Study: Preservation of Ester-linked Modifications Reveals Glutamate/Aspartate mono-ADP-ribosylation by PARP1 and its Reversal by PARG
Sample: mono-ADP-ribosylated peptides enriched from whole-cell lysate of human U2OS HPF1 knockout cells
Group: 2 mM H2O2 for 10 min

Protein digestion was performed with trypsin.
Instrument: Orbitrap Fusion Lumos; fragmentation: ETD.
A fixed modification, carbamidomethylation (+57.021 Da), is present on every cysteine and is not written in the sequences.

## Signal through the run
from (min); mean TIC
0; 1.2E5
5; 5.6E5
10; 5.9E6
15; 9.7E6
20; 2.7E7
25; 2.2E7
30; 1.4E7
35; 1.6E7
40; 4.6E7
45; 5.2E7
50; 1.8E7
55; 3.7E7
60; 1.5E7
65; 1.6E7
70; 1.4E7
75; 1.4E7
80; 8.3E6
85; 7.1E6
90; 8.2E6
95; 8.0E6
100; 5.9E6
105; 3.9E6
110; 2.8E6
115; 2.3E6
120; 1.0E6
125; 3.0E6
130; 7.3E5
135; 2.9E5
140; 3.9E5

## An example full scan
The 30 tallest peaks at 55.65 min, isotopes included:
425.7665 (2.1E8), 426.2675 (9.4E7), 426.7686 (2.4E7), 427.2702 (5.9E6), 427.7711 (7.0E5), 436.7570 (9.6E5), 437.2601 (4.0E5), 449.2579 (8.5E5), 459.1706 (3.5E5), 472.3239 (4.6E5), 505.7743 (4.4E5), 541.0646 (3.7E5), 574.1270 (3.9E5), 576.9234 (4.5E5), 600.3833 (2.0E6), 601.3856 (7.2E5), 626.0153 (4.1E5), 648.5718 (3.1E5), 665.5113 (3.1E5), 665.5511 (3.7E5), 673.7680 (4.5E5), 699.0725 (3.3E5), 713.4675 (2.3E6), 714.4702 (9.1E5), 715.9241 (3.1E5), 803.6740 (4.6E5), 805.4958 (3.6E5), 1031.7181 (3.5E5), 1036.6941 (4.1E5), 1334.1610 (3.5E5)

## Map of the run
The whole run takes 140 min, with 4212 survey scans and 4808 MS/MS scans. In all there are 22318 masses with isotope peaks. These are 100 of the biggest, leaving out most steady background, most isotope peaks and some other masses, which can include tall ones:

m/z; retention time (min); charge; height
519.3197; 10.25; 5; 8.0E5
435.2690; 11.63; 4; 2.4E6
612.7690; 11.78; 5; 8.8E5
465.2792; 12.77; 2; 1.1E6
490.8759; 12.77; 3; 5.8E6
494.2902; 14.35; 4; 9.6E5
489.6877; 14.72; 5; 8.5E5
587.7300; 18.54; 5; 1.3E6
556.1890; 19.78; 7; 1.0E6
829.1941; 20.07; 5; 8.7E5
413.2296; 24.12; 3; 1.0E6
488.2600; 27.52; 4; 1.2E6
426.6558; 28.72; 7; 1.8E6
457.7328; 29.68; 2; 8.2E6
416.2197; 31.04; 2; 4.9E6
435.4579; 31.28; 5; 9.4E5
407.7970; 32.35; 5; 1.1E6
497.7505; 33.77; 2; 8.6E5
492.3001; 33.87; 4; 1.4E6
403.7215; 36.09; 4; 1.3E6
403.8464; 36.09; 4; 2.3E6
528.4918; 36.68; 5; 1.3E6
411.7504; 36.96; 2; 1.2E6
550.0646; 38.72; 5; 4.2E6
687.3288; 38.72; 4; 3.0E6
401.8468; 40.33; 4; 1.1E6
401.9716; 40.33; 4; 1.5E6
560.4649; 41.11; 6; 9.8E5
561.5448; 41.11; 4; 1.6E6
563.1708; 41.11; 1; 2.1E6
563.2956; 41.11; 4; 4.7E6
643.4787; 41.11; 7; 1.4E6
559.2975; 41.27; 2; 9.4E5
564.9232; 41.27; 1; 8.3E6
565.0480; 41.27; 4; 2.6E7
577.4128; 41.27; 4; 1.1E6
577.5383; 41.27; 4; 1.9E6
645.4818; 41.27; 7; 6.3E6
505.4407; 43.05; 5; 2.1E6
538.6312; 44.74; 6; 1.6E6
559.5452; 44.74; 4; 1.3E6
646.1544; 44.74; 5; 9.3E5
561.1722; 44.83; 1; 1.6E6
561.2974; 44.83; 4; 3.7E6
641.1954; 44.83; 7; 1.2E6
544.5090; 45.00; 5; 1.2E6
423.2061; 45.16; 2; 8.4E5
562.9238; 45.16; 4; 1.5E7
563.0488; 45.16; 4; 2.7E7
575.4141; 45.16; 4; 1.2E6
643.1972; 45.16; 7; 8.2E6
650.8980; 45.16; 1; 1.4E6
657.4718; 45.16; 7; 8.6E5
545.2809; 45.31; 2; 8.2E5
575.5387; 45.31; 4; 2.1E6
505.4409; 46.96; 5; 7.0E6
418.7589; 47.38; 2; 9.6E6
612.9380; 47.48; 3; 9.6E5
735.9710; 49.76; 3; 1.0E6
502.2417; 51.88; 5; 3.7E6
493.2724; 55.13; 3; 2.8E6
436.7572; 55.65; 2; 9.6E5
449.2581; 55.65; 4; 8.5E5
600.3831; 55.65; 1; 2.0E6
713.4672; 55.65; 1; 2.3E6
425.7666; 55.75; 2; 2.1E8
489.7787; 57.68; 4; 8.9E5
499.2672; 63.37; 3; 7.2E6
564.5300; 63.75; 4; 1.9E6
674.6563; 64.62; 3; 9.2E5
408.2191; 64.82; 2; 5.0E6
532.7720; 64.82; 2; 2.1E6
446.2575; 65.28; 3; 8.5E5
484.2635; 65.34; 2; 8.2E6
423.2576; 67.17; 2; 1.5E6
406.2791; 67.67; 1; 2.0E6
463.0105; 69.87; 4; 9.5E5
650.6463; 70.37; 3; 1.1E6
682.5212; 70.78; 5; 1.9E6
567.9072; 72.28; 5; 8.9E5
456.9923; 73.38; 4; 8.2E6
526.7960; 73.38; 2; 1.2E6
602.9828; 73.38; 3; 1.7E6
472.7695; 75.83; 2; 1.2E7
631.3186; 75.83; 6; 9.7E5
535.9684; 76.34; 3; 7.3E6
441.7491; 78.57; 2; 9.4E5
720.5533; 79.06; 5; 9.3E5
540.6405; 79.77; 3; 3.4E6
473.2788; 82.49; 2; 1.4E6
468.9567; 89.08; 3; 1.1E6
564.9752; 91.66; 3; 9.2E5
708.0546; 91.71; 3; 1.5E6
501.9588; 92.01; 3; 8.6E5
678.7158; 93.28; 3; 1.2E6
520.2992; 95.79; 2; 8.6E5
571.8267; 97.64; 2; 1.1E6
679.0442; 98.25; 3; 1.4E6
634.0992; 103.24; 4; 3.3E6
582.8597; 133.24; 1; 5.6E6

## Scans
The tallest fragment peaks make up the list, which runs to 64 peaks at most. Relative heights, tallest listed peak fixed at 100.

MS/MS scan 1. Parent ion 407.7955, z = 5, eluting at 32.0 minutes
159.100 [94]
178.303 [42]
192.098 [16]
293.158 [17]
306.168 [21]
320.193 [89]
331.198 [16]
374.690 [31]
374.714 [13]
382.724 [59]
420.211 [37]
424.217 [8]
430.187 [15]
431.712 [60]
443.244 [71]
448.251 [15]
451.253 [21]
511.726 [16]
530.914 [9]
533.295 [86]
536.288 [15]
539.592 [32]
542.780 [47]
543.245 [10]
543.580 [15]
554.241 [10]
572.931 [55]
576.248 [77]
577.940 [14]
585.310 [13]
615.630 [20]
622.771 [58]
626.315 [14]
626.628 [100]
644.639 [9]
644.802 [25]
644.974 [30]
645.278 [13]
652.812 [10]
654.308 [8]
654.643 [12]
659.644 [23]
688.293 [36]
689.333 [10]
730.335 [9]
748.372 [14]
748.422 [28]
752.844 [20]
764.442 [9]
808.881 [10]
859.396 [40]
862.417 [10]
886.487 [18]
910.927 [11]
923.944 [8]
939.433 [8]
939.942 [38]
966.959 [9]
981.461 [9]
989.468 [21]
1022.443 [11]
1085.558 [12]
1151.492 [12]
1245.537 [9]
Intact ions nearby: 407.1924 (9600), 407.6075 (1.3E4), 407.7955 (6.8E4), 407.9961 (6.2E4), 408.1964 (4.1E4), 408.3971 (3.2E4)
Fragment ions:
y6	764.442
z1	159.100
z2	306.168
z3	420.211
z4	533.295
z5^2+	331.198
z6	748.422
z6^2+	374.714
z7^2+	443.244
z10^2+	644.802
z13^3+	572.931
z14^3+	615.630
z15^3+	644.639
c2	192.098
c3	320.193
c4	448.251
c5	585.310
c5^2+	293.158
c6	748.372
c6^2+	374.690
c7	862.417
c7^2+	431.712
c8	1022.443
c8^2+	511.726
c9	1151.492
c9^2+	576.248
c10^3+	430.187
c11^2+	688.293
c13^2+	808.881
c13^3+	539.592
c15^2+	939.433
c15^3+	626.628
z7+1	886.487
Putative IDs:
  SSKQHYNCEHSKINFR [0.99]
Protein: Serpin H1 (SERPINH1, P50454)

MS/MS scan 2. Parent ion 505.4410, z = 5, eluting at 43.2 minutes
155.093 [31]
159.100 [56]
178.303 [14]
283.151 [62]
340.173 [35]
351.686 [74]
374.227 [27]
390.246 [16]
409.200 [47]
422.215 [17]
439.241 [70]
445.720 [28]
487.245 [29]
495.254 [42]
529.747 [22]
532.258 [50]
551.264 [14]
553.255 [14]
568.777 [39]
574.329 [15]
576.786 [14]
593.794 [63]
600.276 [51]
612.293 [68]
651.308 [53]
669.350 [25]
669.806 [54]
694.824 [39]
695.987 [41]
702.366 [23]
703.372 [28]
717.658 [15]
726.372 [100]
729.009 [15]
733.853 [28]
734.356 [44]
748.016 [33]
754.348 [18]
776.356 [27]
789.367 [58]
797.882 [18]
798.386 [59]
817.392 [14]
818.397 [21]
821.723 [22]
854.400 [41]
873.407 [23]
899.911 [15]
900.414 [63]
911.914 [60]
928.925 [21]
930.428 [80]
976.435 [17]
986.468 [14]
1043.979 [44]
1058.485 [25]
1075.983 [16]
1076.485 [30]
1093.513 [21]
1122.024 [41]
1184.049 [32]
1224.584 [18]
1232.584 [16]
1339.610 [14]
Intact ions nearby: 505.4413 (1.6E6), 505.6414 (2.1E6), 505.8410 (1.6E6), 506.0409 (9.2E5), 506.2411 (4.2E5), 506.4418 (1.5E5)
Fragment ions:
y3	390.246
z1	159.100
z3	374.227
z6	702.366
z6^2+	351.686
z7	817.392
z7^2+	409.200
z9^2+	487.245
z10^2+	568.777
z11^2+	612.293
z12^2+	669.806
z13^2+	733.853
z14^2+	797.882
z14^3+	532.258
z15^3+	551.264
z16^2+	899.911
z16^3+	600.276
z19^3+	695.987
z20^3+	729.009
z21^3+	748.016
c1	155.093
c2	283.151
c3	340.173
c4	439.241
c6	669.350
c7	726.372
c8	873.407
c9	930.428
c10	1058.485
c10^2+	529.747
c11^2+	593.794
c12^2+	651.308
c13^2+	694.824
c14^2+	776.356
c16^2+	854.400
c17^2+	911.914
c18^2+	976.435
c20^2+	1075.983
c20^3+	717.658
c22^3+	789.367
z5+1	574.329
z6+1	703.372
z7+1	818.397
z11+1	1224.584
z12+1	1339.610
z13^2+ iso1	734.356
c20^2+ iso1	1076.485
Putative IDs:
  HQGVMVGM[+15.9949]GQKDSYVGDEAQSKR [0.99]
Protein: Actin, cytoplasmic 2 (ACTG1, P63261) (or a close relative)

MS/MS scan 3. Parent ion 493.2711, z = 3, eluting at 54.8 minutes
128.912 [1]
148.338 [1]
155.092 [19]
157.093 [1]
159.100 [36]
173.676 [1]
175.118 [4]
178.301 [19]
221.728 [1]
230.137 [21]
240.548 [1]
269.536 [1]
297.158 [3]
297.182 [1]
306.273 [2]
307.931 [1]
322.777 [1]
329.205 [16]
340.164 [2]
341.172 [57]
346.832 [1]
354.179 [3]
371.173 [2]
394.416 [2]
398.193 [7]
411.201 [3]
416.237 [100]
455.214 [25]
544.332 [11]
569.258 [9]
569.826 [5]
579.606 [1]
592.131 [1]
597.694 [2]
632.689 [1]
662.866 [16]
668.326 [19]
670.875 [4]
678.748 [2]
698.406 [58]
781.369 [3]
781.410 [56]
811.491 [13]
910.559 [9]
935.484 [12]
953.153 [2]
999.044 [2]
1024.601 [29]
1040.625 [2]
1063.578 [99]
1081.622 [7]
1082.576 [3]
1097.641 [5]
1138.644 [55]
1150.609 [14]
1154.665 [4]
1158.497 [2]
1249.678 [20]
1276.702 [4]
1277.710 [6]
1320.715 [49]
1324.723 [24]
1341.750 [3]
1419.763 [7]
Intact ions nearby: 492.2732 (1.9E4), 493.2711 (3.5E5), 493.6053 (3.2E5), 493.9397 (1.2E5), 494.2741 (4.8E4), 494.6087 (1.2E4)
Fragment ions:
y1	175.118
y10	1040.625
y11	1097.641
y12	1154.665
z1	159.100
z2	230.137
z3	329.205
z4	416.237
z5	544.332
z7	698.406
z8	811.491
z9	910.559
z10	1024.601
z11	1081.622
z12	1138.644
z12^2+	569.826
z13	1324.723
z13^2+	662.866
c1	155.092
c2	341.172
c3	398.193
c4	455.214
c5	569.258
c6	668.326
c7	781.410
c9	935.484
c10	1063.578
c11	1150.609
c12	1249.678
c13	1320.715
c2-1	340.164
Putative IDs:
  HWGGNVLGPKSVAR [0.99]
Protein: Large ribosomal subunit protein eL8 (RPL7A, P62424)

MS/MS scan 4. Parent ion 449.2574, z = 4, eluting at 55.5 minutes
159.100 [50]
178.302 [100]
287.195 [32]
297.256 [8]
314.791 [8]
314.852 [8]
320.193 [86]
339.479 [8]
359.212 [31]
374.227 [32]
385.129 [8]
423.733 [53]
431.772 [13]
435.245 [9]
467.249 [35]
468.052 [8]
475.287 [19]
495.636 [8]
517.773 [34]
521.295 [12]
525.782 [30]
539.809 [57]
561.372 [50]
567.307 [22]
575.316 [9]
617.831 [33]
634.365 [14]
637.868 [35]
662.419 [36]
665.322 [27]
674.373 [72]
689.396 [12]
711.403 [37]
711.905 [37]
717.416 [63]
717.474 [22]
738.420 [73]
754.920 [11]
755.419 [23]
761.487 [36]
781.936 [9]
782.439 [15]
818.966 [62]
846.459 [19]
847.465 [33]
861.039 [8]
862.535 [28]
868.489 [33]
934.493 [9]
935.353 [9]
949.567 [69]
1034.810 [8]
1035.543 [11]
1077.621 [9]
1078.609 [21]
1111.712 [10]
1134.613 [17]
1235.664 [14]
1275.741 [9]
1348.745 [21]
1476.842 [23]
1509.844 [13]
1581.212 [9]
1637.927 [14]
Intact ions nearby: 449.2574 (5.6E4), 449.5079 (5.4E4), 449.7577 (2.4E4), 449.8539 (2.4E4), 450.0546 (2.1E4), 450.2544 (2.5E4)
Fragment ions:
y5	634.365
z1	159.100
z2	287.195
z3	374.227
z4	521.295
z6	717.416
z6^2+	359.212
z7	846.459
z7^2+	423.733
z8^2+	467.249
z9^2+	517.773
z10^2+	567.307
z11^2+	617.831
z12^2+	674.373
z13^2+	738.420
z14^2+	781.936
c3	320.193
c5	561.372
c6	662.419
c7	761.487
c8	862.535
c8^2+	431.772
c9	949.567
c9^2+	475.287
c10	1078.609
c10^2+	539.809
c12^2+	637.868
c13^2+	711.403
c14^2+	754.920
c15^2+	818.966
z7+1	847.465
z8+1	934.493
z9+1	1035.543
z10+1	1134.613
z11+1	1235.664
z12+1	1348.745
z13+1	1476.842
c13^2+ iso1	711.905
z14^2+ iso1	782.439
Putative IDs:
  SKSKITVTSEVPFSKR [0.99]
Protein: Large ribosomal subunit protein eL22 (RPL22, P35268)

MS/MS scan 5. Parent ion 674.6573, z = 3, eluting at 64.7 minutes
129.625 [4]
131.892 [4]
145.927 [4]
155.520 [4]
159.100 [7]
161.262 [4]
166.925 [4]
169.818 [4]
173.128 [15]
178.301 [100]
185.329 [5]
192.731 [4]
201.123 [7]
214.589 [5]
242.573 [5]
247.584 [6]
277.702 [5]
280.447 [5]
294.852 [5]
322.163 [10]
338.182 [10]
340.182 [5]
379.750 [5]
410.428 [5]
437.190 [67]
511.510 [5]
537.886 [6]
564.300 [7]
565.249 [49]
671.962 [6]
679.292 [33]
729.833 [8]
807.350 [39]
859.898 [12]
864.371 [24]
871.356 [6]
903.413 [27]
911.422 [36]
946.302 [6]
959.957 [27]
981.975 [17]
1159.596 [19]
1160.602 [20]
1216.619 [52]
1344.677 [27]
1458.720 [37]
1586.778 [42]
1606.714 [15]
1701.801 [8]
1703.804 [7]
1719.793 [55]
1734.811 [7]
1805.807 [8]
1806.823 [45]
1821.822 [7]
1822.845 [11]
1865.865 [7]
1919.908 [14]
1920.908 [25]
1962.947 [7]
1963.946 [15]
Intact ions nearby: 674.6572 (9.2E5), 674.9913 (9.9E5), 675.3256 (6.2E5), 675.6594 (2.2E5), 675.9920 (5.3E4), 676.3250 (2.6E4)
Fragment ions:
y2	338.182
y14	1734.811
z1	159.100
z2	322.163
z3	437.190
z4	565.249
z5	679.292
z6	807.350
z7	864.371
z14^2+	859.898
z15	1805.807
z15^2+	903.413
z16^2+	959.957
c10	1159.596
c11	1216.619
c12	1344.677
c13	1458.720
c14	1586.778
c15	1701.801
z13+1	1606.714
z14+1	1719.793
z15+1	1806.823
z16+1	1919.908
c10 iso1	1160.602
z16+1 iso1	1920.908
Putative IDs:
  SISLYYTGEKGQNQDYR [0.99]
Protein: Nucleolin (NCL, P19338)

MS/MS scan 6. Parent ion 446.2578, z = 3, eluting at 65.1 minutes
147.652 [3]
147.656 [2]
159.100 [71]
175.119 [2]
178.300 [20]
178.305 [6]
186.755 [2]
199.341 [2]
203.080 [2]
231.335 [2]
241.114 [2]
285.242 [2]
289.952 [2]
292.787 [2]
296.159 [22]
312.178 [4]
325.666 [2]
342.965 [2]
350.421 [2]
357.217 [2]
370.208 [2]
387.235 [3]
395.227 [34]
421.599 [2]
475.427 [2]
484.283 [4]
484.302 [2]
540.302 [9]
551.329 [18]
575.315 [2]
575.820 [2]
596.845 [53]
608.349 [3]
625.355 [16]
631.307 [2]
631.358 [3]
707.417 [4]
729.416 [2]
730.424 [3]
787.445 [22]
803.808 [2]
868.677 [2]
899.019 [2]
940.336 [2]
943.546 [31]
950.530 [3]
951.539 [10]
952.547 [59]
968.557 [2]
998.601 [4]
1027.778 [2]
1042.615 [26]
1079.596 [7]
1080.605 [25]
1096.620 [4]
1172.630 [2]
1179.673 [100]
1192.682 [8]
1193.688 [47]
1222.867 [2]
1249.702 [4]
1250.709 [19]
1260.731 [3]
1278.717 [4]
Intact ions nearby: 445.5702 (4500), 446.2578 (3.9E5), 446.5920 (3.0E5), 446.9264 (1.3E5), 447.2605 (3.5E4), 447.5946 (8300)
Fragment ions:
y1	175.119
y2	312.178
z1	159.100
z2	296.159
z3	395.227
z4	551.329
z5	608.349
z6	707.417
z8	951.539
z9	1079.596
z9^2+	540.302
z10	1192.682
z10^2+	596.845
z11	1249.702
z11^2+	625.355
c4	387.235
c6	631.358
c7	730.424
c8	787.445
c9	943.546
c10	1042.615
c11	1179.673
z8+1	952.547
z9+1	1080.605
z10+1	1193.688
z11+1	1250.709
c7-1	729.416
Putative IDs:
  AGLQFPVGRVHR [0.99]
Protein: Histone H2A type 1-B/E (H2AC4, P04908) (or a close relative)

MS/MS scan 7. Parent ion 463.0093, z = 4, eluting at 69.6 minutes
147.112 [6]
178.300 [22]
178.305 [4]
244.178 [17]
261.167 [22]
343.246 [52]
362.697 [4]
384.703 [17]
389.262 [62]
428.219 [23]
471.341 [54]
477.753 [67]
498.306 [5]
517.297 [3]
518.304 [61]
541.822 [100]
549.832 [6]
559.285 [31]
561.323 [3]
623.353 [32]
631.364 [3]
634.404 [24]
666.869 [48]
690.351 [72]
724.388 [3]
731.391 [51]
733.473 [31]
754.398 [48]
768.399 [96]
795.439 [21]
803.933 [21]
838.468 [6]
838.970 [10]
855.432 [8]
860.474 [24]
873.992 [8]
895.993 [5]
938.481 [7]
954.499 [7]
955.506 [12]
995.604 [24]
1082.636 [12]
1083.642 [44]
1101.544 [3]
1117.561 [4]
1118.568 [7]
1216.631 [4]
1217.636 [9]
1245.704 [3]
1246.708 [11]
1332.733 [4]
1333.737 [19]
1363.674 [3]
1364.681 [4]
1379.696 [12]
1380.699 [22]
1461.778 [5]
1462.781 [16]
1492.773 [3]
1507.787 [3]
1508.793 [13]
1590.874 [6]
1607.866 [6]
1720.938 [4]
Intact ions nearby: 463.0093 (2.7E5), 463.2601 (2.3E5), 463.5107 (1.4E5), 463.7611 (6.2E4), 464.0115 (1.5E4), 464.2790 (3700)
Fragment ions:
y1	147.112
z2	244.178
z3	343.246
z4	471.341
z5	634.404
z6	733.473
z8	995.604
z8^2+	498.306
z9	1082.636
z9^2+	541.822
z10	1245.704
z10^2+	623.353
z11	1332.733
z11^2+	666.869
z12	1461.778
z12^2+	731.391
z13^2+	795.439
c2	261.167
c3	389.262
c4	518.304
c6	768.399
c6^2+	384.703
c7	855.432
c7^2+	428.219
c8	954.499
c8^2+	477.753
c9	1117.561
c9^2+	559.285
c10	1216.631
c11	1379.696
c11^2+	690.351
c12	1507.787
c12^2+	754.398
c13^2+	803.933
c14^2+	860.474
z9+1	1083.642
z10+1	1246.708
z11+1	1333.737
z12+1	1462.781
z13+1	1590.874
c4-1	517.297
Putative IDs:
  SRKESYSVYVYKVLK [0.99]
Protein: Histone H2B type 1-D (H2BC5, P58876) (or a close relative)

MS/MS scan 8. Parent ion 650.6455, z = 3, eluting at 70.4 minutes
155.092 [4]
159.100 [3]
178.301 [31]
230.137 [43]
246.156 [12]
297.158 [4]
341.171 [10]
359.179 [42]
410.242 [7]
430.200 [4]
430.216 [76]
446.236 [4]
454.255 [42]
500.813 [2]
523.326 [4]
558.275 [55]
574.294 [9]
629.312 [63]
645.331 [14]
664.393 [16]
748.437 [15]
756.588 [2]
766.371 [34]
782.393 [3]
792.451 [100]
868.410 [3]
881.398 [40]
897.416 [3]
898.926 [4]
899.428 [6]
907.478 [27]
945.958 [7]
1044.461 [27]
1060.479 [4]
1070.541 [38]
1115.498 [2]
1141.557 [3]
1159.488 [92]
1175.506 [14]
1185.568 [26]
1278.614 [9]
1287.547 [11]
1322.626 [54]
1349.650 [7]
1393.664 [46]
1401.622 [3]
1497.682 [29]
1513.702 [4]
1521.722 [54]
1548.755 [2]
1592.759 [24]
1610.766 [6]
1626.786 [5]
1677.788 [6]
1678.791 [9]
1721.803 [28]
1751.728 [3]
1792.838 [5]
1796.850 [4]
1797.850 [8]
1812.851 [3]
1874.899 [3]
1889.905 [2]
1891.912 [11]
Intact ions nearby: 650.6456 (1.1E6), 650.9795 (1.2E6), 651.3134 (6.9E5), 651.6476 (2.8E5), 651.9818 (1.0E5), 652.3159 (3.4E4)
Fragment ions:
y2	246.156
y4	446.236
y5	574.294
y6	645.331
y7	782.393
y8	897.416
y9	1060.479
y10	1175.506
y13	1513.702
y14	1626.786
z1	159.100
z2	230.137
z3	359.179
z4	430.216
z5	558.275
z6	629.312
z7	766.371
z8	881.398
z9	1044.461
z10	1159.488
z11	1287.547
z13	1497.682
z14	1610.766
z15	1796.850
z15^2+	898.926
c1	155.092
c2	341.171
c3	454.255
c5	664.393
c6	792.451
c7	907.478
c8	1070.541
c9	1185.568
c10	1322.626
c11	1393.664
c12	1521.722
c13	1592.759
c14	1721.803
c15	1792.838
z15+1	1797.850
z15^2+ iso1	899.428
Putative IDs:
  HWILPQDYDHAQAEAR [0.99]
Protein: Reticulocalbin-1 (RCN1, Q15293)

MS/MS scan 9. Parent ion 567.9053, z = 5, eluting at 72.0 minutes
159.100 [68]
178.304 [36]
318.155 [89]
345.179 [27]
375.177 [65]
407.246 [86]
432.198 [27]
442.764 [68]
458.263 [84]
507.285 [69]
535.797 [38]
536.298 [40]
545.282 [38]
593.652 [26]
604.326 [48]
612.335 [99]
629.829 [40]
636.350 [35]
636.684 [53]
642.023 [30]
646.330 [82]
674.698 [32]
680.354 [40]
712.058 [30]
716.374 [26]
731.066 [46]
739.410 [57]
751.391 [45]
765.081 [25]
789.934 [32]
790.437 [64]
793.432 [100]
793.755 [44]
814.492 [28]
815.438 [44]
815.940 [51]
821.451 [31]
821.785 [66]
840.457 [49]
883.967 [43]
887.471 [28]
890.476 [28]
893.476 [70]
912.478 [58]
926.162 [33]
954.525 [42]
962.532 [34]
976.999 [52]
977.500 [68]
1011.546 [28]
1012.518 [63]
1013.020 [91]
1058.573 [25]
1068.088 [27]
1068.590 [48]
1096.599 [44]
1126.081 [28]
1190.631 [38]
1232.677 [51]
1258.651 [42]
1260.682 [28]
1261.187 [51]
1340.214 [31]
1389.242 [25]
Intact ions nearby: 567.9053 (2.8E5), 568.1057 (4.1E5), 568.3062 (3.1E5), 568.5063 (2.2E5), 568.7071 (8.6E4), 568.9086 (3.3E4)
Fragment ions:
z1	159.100
z2	345.179
z3	458.263
z6^2+	407.246
z7^2+	442.764
z8^2+	507.285
z9^2+	535.797
z10^2+	604.326
z13^2+	739.410
z14^2+	789.934
z16^3+	593.652
z17^3+	636.350
z19^3+	712.058
z20^3+	731.066
z23^3+	821.451
z24^3+	840.457
c2	318.155
c3	375.177
c4	432.198
c5	545.282
c6	646.330
c10	1058.573
c12	1258.651
c12^2+	629.829
c13^2+	680.354
c15^2+	751.391
c16^2+	815.438
c17^2+	883.967
c18^2+	912.478
c19^2+	976.999
c20^2+	1012.518
c22^2+	1126.081
c23^3+	793.755
c25^3+	893.476
z6+1	814.492
z9^2+ iso1	536.298
z17^3+ iso1	636.684
c16^2+ iso1	815.940
z23^3+ iso1	821.785
c19^2+ iso1	977.500
c20^2+ iso1	1013.020
Putative IDs:
  HYGGLTGLNKAETAAKHGEAQVKIWR [0.99]
Protein: Probable phosphoglycerate mutase 4 (PGAM4, Q8N0Y7) (or a close relative)

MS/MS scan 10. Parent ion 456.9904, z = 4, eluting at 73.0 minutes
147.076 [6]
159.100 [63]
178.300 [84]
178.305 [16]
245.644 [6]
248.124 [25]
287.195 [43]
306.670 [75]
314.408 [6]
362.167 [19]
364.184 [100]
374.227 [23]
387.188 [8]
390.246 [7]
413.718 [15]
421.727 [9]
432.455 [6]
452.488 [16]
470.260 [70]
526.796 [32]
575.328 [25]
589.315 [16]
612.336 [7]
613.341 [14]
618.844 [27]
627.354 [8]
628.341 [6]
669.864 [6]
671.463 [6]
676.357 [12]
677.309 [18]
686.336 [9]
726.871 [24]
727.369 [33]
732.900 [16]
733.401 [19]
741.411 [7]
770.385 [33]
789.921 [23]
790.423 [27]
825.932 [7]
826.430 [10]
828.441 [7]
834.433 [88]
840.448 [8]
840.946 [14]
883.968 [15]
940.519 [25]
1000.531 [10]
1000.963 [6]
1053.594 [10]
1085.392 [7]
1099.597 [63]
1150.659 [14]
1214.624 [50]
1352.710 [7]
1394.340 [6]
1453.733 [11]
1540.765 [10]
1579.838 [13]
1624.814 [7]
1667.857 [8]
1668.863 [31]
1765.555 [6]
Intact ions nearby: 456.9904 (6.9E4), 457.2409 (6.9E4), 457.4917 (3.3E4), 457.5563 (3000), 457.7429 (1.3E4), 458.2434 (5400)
Fragment ions:
y3	390.246
z1	159.100
z2	287.195
z3	374.227
z5	612.336
z5^2+	306.670
z6^2+	364.184
z7	826.430
z7^2+	413.718
z8^2+	470.260
z10^2+	575.328
z11^2+	618.844
z12^2+	676.357
z13^2+	732.900
z14^2+	789.921
z15^2+	840.448
c1	147.076
c2	248.124
c3	362.167
c6	677.309
c9	1000.531
c10	1099.597
c11	1214.624
c13^2+	726.871
c14^2+	770.385
c15	1667.857
c15^2+	834.433
z5+1	613.341
z8+1	940.519
z10+1	1150.659
z12+1	1352.710
z14+1	1579.838
c13^2+ iso1	727.369
z13^2+ iso1	733.401
z14^2+ iso1	790.423
z15^2+ iso1	840.946
Putative IDs:
  ETNLDSLPLVDTHSKR [0.99]
Protein: Vimentin (VIM, P08670)

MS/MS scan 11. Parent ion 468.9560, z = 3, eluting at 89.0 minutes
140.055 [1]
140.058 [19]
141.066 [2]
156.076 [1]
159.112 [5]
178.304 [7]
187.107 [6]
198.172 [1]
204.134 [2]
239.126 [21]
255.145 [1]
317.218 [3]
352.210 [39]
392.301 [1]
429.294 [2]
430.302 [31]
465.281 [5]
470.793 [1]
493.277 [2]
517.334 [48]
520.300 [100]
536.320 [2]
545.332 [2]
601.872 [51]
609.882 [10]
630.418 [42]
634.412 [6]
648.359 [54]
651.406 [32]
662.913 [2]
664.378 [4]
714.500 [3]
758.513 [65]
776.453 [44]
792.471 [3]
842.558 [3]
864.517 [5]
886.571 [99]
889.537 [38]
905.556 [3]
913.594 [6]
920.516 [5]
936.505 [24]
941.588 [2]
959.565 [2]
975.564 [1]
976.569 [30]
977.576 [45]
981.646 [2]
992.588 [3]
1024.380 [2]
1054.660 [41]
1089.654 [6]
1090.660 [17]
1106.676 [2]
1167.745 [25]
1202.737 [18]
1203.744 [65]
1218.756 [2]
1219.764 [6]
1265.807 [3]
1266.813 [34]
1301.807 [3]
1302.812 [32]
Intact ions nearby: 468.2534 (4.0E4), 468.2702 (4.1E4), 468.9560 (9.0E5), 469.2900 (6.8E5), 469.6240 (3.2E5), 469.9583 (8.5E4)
Fragment ions:
y1	156.076
y2	255.145
y4	465.281
y5	536.320
y6	664.378
y7	792.471
y8	905.556
y9	992.588
y11	1218.756
z1	140.058
z2	239.126
z3	352.210
z5	520.300
z6	648.359
z7	776.453
z8	889.537
z9	976.569
z10	1089.654
z10^2+	545.332
z11	1202.737
z11^2+	601.872
z12	1301.807
z12^2+	651.406
c2	204.134
c3	317.218
c4	430.302
c5	517.334
c6	630.418
c7	758.513
c8	886.571
c10	1054.660
c11	1167.745
c12	1266.813
z9+1	977.576
z10+1	1090.660
z11+1	1203.744
z12+1	1302.812
c4-1	429.294
c12-1	1265.807
Putative IDs:
  SVLISLKQAPLVH [0.99]
Protein: Clathrin light chain A (CLTA, P09496)

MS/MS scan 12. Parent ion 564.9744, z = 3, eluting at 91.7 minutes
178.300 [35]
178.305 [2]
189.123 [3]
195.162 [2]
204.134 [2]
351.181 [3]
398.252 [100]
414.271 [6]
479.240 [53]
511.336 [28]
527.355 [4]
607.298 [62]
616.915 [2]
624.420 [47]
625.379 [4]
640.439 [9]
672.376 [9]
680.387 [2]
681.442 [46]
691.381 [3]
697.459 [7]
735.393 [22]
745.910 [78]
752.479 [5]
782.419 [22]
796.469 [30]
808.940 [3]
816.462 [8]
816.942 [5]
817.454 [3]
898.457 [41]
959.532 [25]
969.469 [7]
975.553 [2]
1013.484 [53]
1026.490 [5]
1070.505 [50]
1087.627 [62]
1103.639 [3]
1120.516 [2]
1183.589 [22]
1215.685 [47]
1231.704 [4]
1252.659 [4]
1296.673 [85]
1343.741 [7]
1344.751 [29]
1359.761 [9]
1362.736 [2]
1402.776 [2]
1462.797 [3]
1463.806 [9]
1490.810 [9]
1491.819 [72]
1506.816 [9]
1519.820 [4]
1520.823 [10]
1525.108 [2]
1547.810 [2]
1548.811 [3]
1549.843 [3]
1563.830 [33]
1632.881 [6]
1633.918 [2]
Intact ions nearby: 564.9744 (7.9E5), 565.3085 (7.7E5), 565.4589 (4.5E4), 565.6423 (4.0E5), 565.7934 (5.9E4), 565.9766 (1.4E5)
Fragment ions:
y2	204.134
y4	414.271
y5	527.355
y6	640.439
y7	697.459
y9	975.553
y10	1103.639
y11	1231.704
y12	1359.761
z4	398.252
z5	511.336
z6	624.420
z7	681.442
z8	796.469
z9	959.532
z10	1087.627
z11	1215.685
z12	1343.741
z12^2+	672.376
z13	1490.810
z13^2+	745.910
c2	351.181
c3	479.240
c4	607.298
c5	735.393
c6	898.457
c7	1013.484
c8	1070.505
c9	1183.589
c10	1296.673
c12	1506.816
c13	1563.830
c13^2+	782.419
z2+1	189.123
z12+1	1344.751
z13+1	1491.819
Putative IDs:
  WFQQKYDGIILPGK [0.99]
Protein: Large ribosomal subunit protein uL5 (RPL11, P62913)

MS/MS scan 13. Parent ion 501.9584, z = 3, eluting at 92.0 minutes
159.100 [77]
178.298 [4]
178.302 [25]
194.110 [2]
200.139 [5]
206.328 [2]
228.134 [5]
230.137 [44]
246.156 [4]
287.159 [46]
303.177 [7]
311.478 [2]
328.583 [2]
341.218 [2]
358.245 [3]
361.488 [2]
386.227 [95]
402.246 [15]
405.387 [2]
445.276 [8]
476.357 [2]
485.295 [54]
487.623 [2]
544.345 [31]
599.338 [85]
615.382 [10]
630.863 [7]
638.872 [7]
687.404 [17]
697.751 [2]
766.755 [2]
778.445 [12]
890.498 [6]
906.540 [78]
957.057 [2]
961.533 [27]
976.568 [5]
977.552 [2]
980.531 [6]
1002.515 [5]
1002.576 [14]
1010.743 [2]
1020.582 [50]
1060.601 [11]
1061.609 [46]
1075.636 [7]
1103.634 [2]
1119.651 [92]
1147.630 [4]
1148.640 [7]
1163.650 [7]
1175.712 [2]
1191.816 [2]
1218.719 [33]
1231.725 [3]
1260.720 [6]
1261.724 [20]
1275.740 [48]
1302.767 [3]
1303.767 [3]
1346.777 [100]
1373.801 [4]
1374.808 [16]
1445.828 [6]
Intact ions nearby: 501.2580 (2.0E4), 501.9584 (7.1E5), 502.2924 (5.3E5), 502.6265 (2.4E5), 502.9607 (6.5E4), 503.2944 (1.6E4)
Fragment ions:
y2	246.156
y3	303.177
y4	402.246
y9	977.552
y11	1163.650
z1	159.100
z2	230.137
z3	287.159
z4	386.227
z5	485.295
z6	599.338
z8	890.498
z9	961.533
z10	1060.601
z11	1147.630
z12	1260.720
z12^2+	630.863
z13	1373.801
z13^2+	687.404
c3	358.245
c4	445.276
c5	544.345
c6	615.382
c7	778.445
c8	906.540
c9	1020.582
c10	1119.651
c11	1218.719
c12	1275.740
c13	1346.777
z10+1	1061.609
z11+1	1148.640
z12+1	1261.724
z13+1	1374.808
Putative IDs:
  NLLSVAYKNVVGAR [0.99]
Protein: 14-3-3 protein beta/alpha (YWHAB, P31946) (or a close relative)

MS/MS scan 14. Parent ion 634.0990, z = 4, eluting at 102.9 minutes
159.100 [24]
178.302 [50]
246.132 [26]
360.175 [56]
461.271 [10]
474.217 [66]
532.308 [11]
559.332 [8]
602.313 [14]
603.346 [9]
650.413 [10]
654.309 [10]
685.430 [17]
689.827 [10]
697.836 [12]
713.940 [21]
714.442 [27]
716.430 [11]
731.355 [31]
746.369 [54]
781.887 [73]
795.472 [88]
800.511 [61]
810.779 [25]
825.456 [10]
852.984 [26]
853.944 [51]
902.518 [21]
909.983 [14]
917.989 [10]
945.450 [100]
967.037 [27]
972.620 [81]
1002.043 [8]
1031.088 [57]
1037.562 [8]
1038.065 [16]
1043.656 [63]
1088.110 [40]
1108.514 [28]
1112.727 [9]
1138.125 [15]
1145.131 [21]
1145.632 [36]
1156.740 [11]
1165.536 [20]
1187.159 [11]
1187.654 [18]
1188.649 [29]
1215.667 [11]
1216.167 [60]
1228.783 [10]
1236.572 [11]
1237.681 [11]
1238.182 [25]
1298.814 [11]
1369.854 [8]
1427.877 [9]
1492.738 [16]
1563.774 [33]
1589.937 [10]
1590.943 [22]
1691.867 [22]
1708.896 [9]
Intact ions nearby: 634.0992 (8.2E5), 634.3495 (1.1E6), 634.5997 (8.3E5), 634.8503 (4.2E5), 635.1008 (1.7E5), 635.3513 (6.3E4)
Fragment ions:
z1	159.100
z2	246.132
z3	360.175
z4	474.217
z5	602.313
z6	731.355
z8	945.450
z9	1108.514
z10	1165.536
z11	1236.572
z12^2+	654.309
z13^2+	689.827
z14^2+	746.369
z15^2+	781.887
z17^2+	909.983
z19^2+	1002.043
z20^2+	1037.562
z23^2+	1187.159
z24^2+	1215.667
z24^3+	810.779
c5	461.271
c6	532.308
c7	603.346
c8	716.430
c10	972.620
c11	1043.656
c12	1156.740
c14	1298.814
c15	1369.854
c15^2+	685.430
c16^2+	713.940
c17	1589.937
c17^2+	795.472
c18^2+	852.984
c19^2+	902.518
c20^2+	967.037
c21^2+	1031.088
c22^2+	1088.110
c23^2+	1145.131
c24^2+	1188.649
z14+1	1492.738
z15+1	1563.774
z16+1	1691.867
c16^2+ iso1	714.442
z20^2+ iso1	1038.065
c23^2+ iso1	1145.632
z23^2+ iso1	1187.654
Putative IDs:
  SGVSLAALKKALAAAGYDVEKNNSR [0.99]
Protein: Histone H1.2 (H1-2, P16403) (or a close relative)

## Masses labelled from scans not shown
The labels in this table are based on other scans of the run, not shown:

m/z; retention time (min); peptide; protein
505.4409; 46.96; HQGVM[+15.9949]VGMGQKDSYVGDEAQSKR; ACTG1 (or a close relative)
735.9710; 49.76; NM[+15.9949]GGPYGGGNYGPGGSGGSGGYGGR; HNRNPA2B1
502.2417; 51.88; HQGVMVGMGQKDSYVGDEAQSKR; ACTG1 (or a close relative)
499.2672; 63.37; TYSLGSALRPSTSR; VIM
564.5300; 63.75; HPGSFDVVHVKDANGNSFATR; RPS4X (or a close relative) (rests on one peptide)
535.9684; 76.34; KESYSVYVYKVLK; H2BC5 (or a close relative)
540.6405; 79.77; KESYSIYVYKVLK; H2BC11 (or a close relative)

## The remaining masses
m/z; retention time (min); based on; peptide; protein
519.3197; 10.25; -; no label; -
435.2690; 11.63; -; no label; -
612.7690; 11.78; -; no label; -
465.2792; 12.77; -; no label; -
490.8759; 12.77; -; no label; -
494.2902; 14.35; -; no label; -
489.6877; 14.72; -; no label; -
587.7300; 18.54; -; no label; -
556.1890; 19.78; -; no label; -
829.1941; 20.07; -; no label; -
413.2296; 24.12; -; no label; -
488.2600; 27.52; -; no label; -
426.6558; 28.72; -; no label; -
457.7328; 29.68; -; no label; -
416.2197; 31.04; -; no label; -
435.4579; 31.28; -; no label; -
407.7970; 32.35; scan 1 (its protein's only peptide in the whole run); SSKQHYNCEHSKINFR; SERPINH1 (rests on one peptide)
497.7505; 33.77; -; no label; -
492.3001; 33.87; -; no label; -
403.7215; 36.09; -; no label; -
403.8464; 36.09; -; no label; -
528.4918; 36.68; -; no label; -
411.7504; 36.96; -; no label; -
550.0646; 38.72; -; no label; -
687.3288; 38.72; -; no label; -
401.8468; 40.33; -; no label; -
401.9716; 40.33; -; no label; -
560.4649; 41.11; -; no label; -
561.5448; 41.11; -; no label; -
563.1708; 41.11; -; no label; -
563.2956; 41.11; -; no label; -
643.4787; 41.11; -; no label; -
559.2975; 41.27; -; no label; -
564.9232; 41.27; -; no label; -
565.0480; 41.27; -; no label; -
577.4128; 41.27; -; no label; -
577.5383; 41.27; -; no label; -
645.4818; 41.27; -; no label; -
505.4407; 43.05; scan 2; HQGVMVGM[+15.9949]GQKDSYVGDEAQSKR; ACTG1 (or a close relative)
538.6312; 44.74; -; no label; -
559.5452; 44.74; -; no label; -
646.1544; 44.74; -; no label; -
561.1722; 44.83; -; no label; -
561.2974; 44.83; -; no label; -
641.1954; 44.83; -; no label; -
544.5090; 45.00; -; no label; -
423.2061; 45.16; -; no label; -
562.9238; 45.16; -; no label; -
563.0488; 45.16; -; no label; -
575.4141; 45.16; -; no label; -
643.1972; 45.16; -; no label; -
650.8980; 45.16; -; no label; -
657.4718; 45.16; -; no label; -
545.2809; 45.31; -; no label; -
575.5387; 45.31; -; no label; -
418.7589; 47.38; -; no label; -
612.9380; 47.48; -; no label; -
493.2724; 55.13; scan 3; HWGGNVLGPKSVAR; RPL7A
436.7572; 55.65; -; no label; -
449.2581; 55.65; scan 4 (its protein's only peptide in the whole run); SKSKITVTSEVPFSKR; RPL22 (rests on one peptide)
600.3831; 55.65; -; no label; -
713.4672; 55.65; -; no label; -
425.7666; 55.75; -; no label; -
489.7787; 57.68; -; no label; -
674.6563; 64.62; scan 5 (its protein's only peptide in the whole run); SISLYYTGEKGQNQDYR; NCL (rests on one peptide)
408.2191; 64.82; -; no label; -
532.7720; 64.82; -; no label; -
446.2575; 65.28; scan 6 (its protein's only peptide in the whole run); AGLQFPVGRVHR; H2AC4 (or a close relative) (rests on one peptide)
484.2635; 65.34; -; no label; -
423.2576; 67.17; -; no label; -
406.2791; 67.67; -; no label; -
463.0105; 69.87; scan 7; SRKESYSVYVYKVLK; H2BC5 (or a close relative)
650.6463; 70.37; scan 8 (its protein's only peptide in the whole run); HWILPQDYDHAQAEAR; RCN1 (rests on one peptide)
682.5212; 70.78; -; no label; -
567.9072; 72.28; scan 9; HYGGLTGLNKAETAAKHGEAQVKIWR; PGAM4 (or a close relative)
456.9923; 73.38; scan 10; ETNLDSLPLVDTHSKR; VIM
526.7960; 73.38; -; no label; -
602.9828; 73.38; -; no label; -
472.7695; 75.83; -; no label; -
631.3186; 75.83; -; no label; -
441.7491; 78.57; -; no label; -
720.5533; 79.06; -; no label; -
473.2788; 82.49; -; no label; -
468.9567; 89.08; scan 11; SVLISLKQAPLVH; CLTA
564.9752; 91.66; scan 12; WFQQKYDGIILPGK; RPL11
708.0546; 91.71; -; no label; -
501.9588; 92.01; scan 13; NLLSVAYKNVVGAR; YWHAB (or a close relative)
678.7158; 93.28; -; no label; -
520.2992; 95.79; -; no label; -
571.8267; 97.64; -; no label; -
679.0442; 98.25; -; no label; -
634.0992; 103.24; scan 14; SGVSLAALKKALAAAGYDVEKNNSR; H1-2 (or a close relative)
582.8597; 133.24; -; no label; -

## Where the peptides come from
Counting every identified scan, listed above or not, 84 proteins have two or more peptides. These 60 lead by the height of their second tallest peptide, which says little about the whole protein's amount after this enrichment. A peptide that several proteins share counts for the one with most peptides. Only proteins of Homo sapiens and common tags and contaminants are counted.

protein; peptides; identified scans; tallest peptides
Vimentin (VIM, P08670); 12; 60; 8.2E6 7.2E6 7.3E5
Histone H2B type 1-D (H2BC5, P58876) (or a close relative); 5; 28; 7.3E6 9.5E5 7.5E5
Histone H2B type 1-J (H2BC11, P06899) (or a close relative); 4; 25; 3.4E6 7.7E5 5.7E5
Actin, cytoplasmic 2 (ACTG1, P63261) (or a close relative); 2; 65; 7.0E6 6.4E5
RNA-binding motif protein, X chromosome (RBMX, P38159); 5; 21; 5.9E5 5.6E5 1.4E5
Peroxiredoxin-1 (PRDX1, Q06830); 2; 14; 6.0E5 5.3E5
Heat shock cognate 71 kDa protein (HSPA8, P11142); 3; 19; 6.4E5 3.8E5 8.5E4
Poly [ADP-ribose] polymerase 1 (PARP1, P09874); 6; 19; 4.1E5 3.3E5 2.5E5
Heterogeneous nuclear ribonucleoprotein A1 (HNRNPA1, P09651) (or a close relative); 3; 17; 7.5E5 3.3E5 2.4E5
Plectin (PLEC, Q15149); 14; 30; 5.9E5 3.2E5 2.4E5
Non-POU domain-containing octamer-binding protein (NONO, Q15233); 6; 21; 3.7E5 3.2E5 1.9E5
Tropomyosin beta chain (TPM2, P07951); 4; 17; 5.0E5 3.1E5 2.5E5
Glyceraldehyde-3-phosphate dehydrogenase (GAPDH, P04406); 3; 11; 7.1E5 2.8E5 1.1E5
Filamin-A (FLNA, P21333); 4; 17; 2.7E5 2.6E5 2.4E5
Nuclear pore glycoprotein p62 (NUP62, P37198); 2; 9; 5.1E5 2.6E5
THO complex subunit 4 (ALYREF, Q86V81); 2; 7; 2.3E6 2.5E5
Heterogeneous nuclear ribonucleoprotein U (HNRNPU, Q00839); 3; 9; 4.7E5 2.4E5 1.0E5
Nuclear mitotic apparatus protein 1 (NUMA1, Q14980); 2; 5; 4.9E5 2.4E5
Small ribosomal subunit protein eS1 (RPS3A, P61247); 3; 7; 4.4E5 2.2E5 1.6E5
Histone H1.2 (H1-2, P16403) (or a close relative); 4; 20; 3.3E6 2.0E5 1.0E5
Large ribosomal subunit protein eL33 (RPL35A, P18077); 4; 10; 4.5E5 1.9E5 9.8E4
Tubulin alpha-1A chain (TUBA1A, Q71U36) (or a close relative); 2; 9; 5.9E5 1.7E5
Heterogeneous nuclear ribonucleoprotein K (HNRNPK, P61978); 2; 3; 2.1E5 1.7E5
Ras GTPase-activating protein-binding protein 1 (G3BP1, Q13283); 2; 5; 1.7E5 1.6E5
Splicing factor, proline- and glutamine-rich (SFPQ, P23246); 5; 16; 4.9E5 1.5E5 1.4E5
Triosephosphate isomerase (TPI1, P60174); 2; 7; 2.2E5 1.3E5
Small ribosomal subunit protein eS21 (RPS21, P63220); 2; 6; 3.4E5 1.3E5
Histone H4 (H4C1, P62805); 2; 19; 2.0E5 1.2E5
Heterogeneous nuclear ribonucleoproteins A2/B1 (HNRNPA2B1, P22626); 3; 13; 1.0E6 1.2E5 5.8E4
Large ribosomal subunit protein uL5 (RPL11, P62913); 3; 12; 9.2E5 1.2E5 1.0E5
Filamin-C (FLNC, Q14315); 2; 12; 2.5E5 1.2E5
Double-stranded RNA-specific adenosine deaminase (ADAR, P55265); 4; 7; 1.4E5 1.2E5 5.6E4
Prelamin-A/C (LMNA, P02545); 4; 10; 4.8E5 1.1E5 9.3E4
Large ribosomal subunit protein eL13 (RPL13, P26373); 2; 4; 1.5E5 1.1E5
Small ribosomal subunit protein eS7 (RPS7, P62081); 2; 10; 1.3E5 1.0E5
Polypyrimidine tract-binding protein 1 (PTBP1, P26599); 2; 10; 1.3E5 1.0E5
Acidic leucine-rich nuclear phosphoprotein 32 family member A (ANP32A, P39687); 2; 8; 1.3E5 1.0E5
Endoplasmic reticulum chaperone BiP (HSPA5, P11021); 2; 8; 6.1E5 1.0E5
Small ribosomal subunit protein uS13 (RPS18, P62269); 2; 8; 1.1E5 9.8E4
Matrin-3 (MATR3, P43243); 4; 5; 1.8E5 9.7E4 6.4E4
Clathrin light chain A (CLTA, P09496); 2; 9; 1.1E6 9.6E4
Structural maintenance of chromosomes protein 2 (SMC2, O95347); 2; 5; 1.7E5 9.5E4
DnaJ homolog subfamily A member 1 (DNAJA1, P31689); 2; 3; 3.3E5 9.5E4
14-3-3 protein beta/alpha (YWHAB, P31946); 3; 9; 8.6E5 9.3E4 5.4E4
Nucleoprotein TPR (TPR, P12270); 5; 10; 1.1E5 9.2E4 8.2E4
Signal recognition particle 14 kDa protein (SRP14, P37108); 2; 4; 9.9E4 8.8E4
DDB1- and CUL4-associated factor 13 (DCAF13, Q9NV06); 2; 4; 2.1E5 8.6E4
KH domain-containing, RNA-binding, signal transduction-associated protein 1 (KHDRBS1, Q07666); 2; 9; 3.5E5 8.5E4
Small ribosomal subunit protein eS17 (RPS17, P08708); 2; 7; 1.4E5 8.5E4
Transitional endoplasmic reticulum ATPase (VCP, P55072); 5; 14; 1.2E5 8.4E4 8.2E4
T-complex protein 1 subunit beta (CCT2, P78371); 2; 7; 1.8E5 8.4E4
Peptidyl-prolyl cis-trans isomerase A (PPIA, P62937); 2; 7; 5.3E5 8.3E4
Polyadenylate-binding protein 1 (PABPC1, P11940) (or a close relative); 2; 8; 2.4E5 8.1E4
Far upstream element-binding protein 2 (KHSRP, Q92945); 2; 9; 9.5E4 8.0E4
Myosin-9 (MYH9, P35579); 4; 8; 1.3E5 8.0E4 5.6E4
Endothelial differentiation-related factor 1 (EDF1, O60869); 2; 4; 1.2E5 8.0E4
Ezrin (EZR, P15311); 2; 7; 3.7E5 7.7E4
Probable phosphoglycerate mutase 4 (PGAM4, Q8N0Y7) (or a close relative); 2; 11; 8.9E5 7.5E4
Endoplasmin (HSP90B1, P14625); 3; 7; 1.7E5 7.5E4 7.2E4
Y-box-binding protein 1 (YBX1, P67809); 2; 8; 4.3E5 7.4E4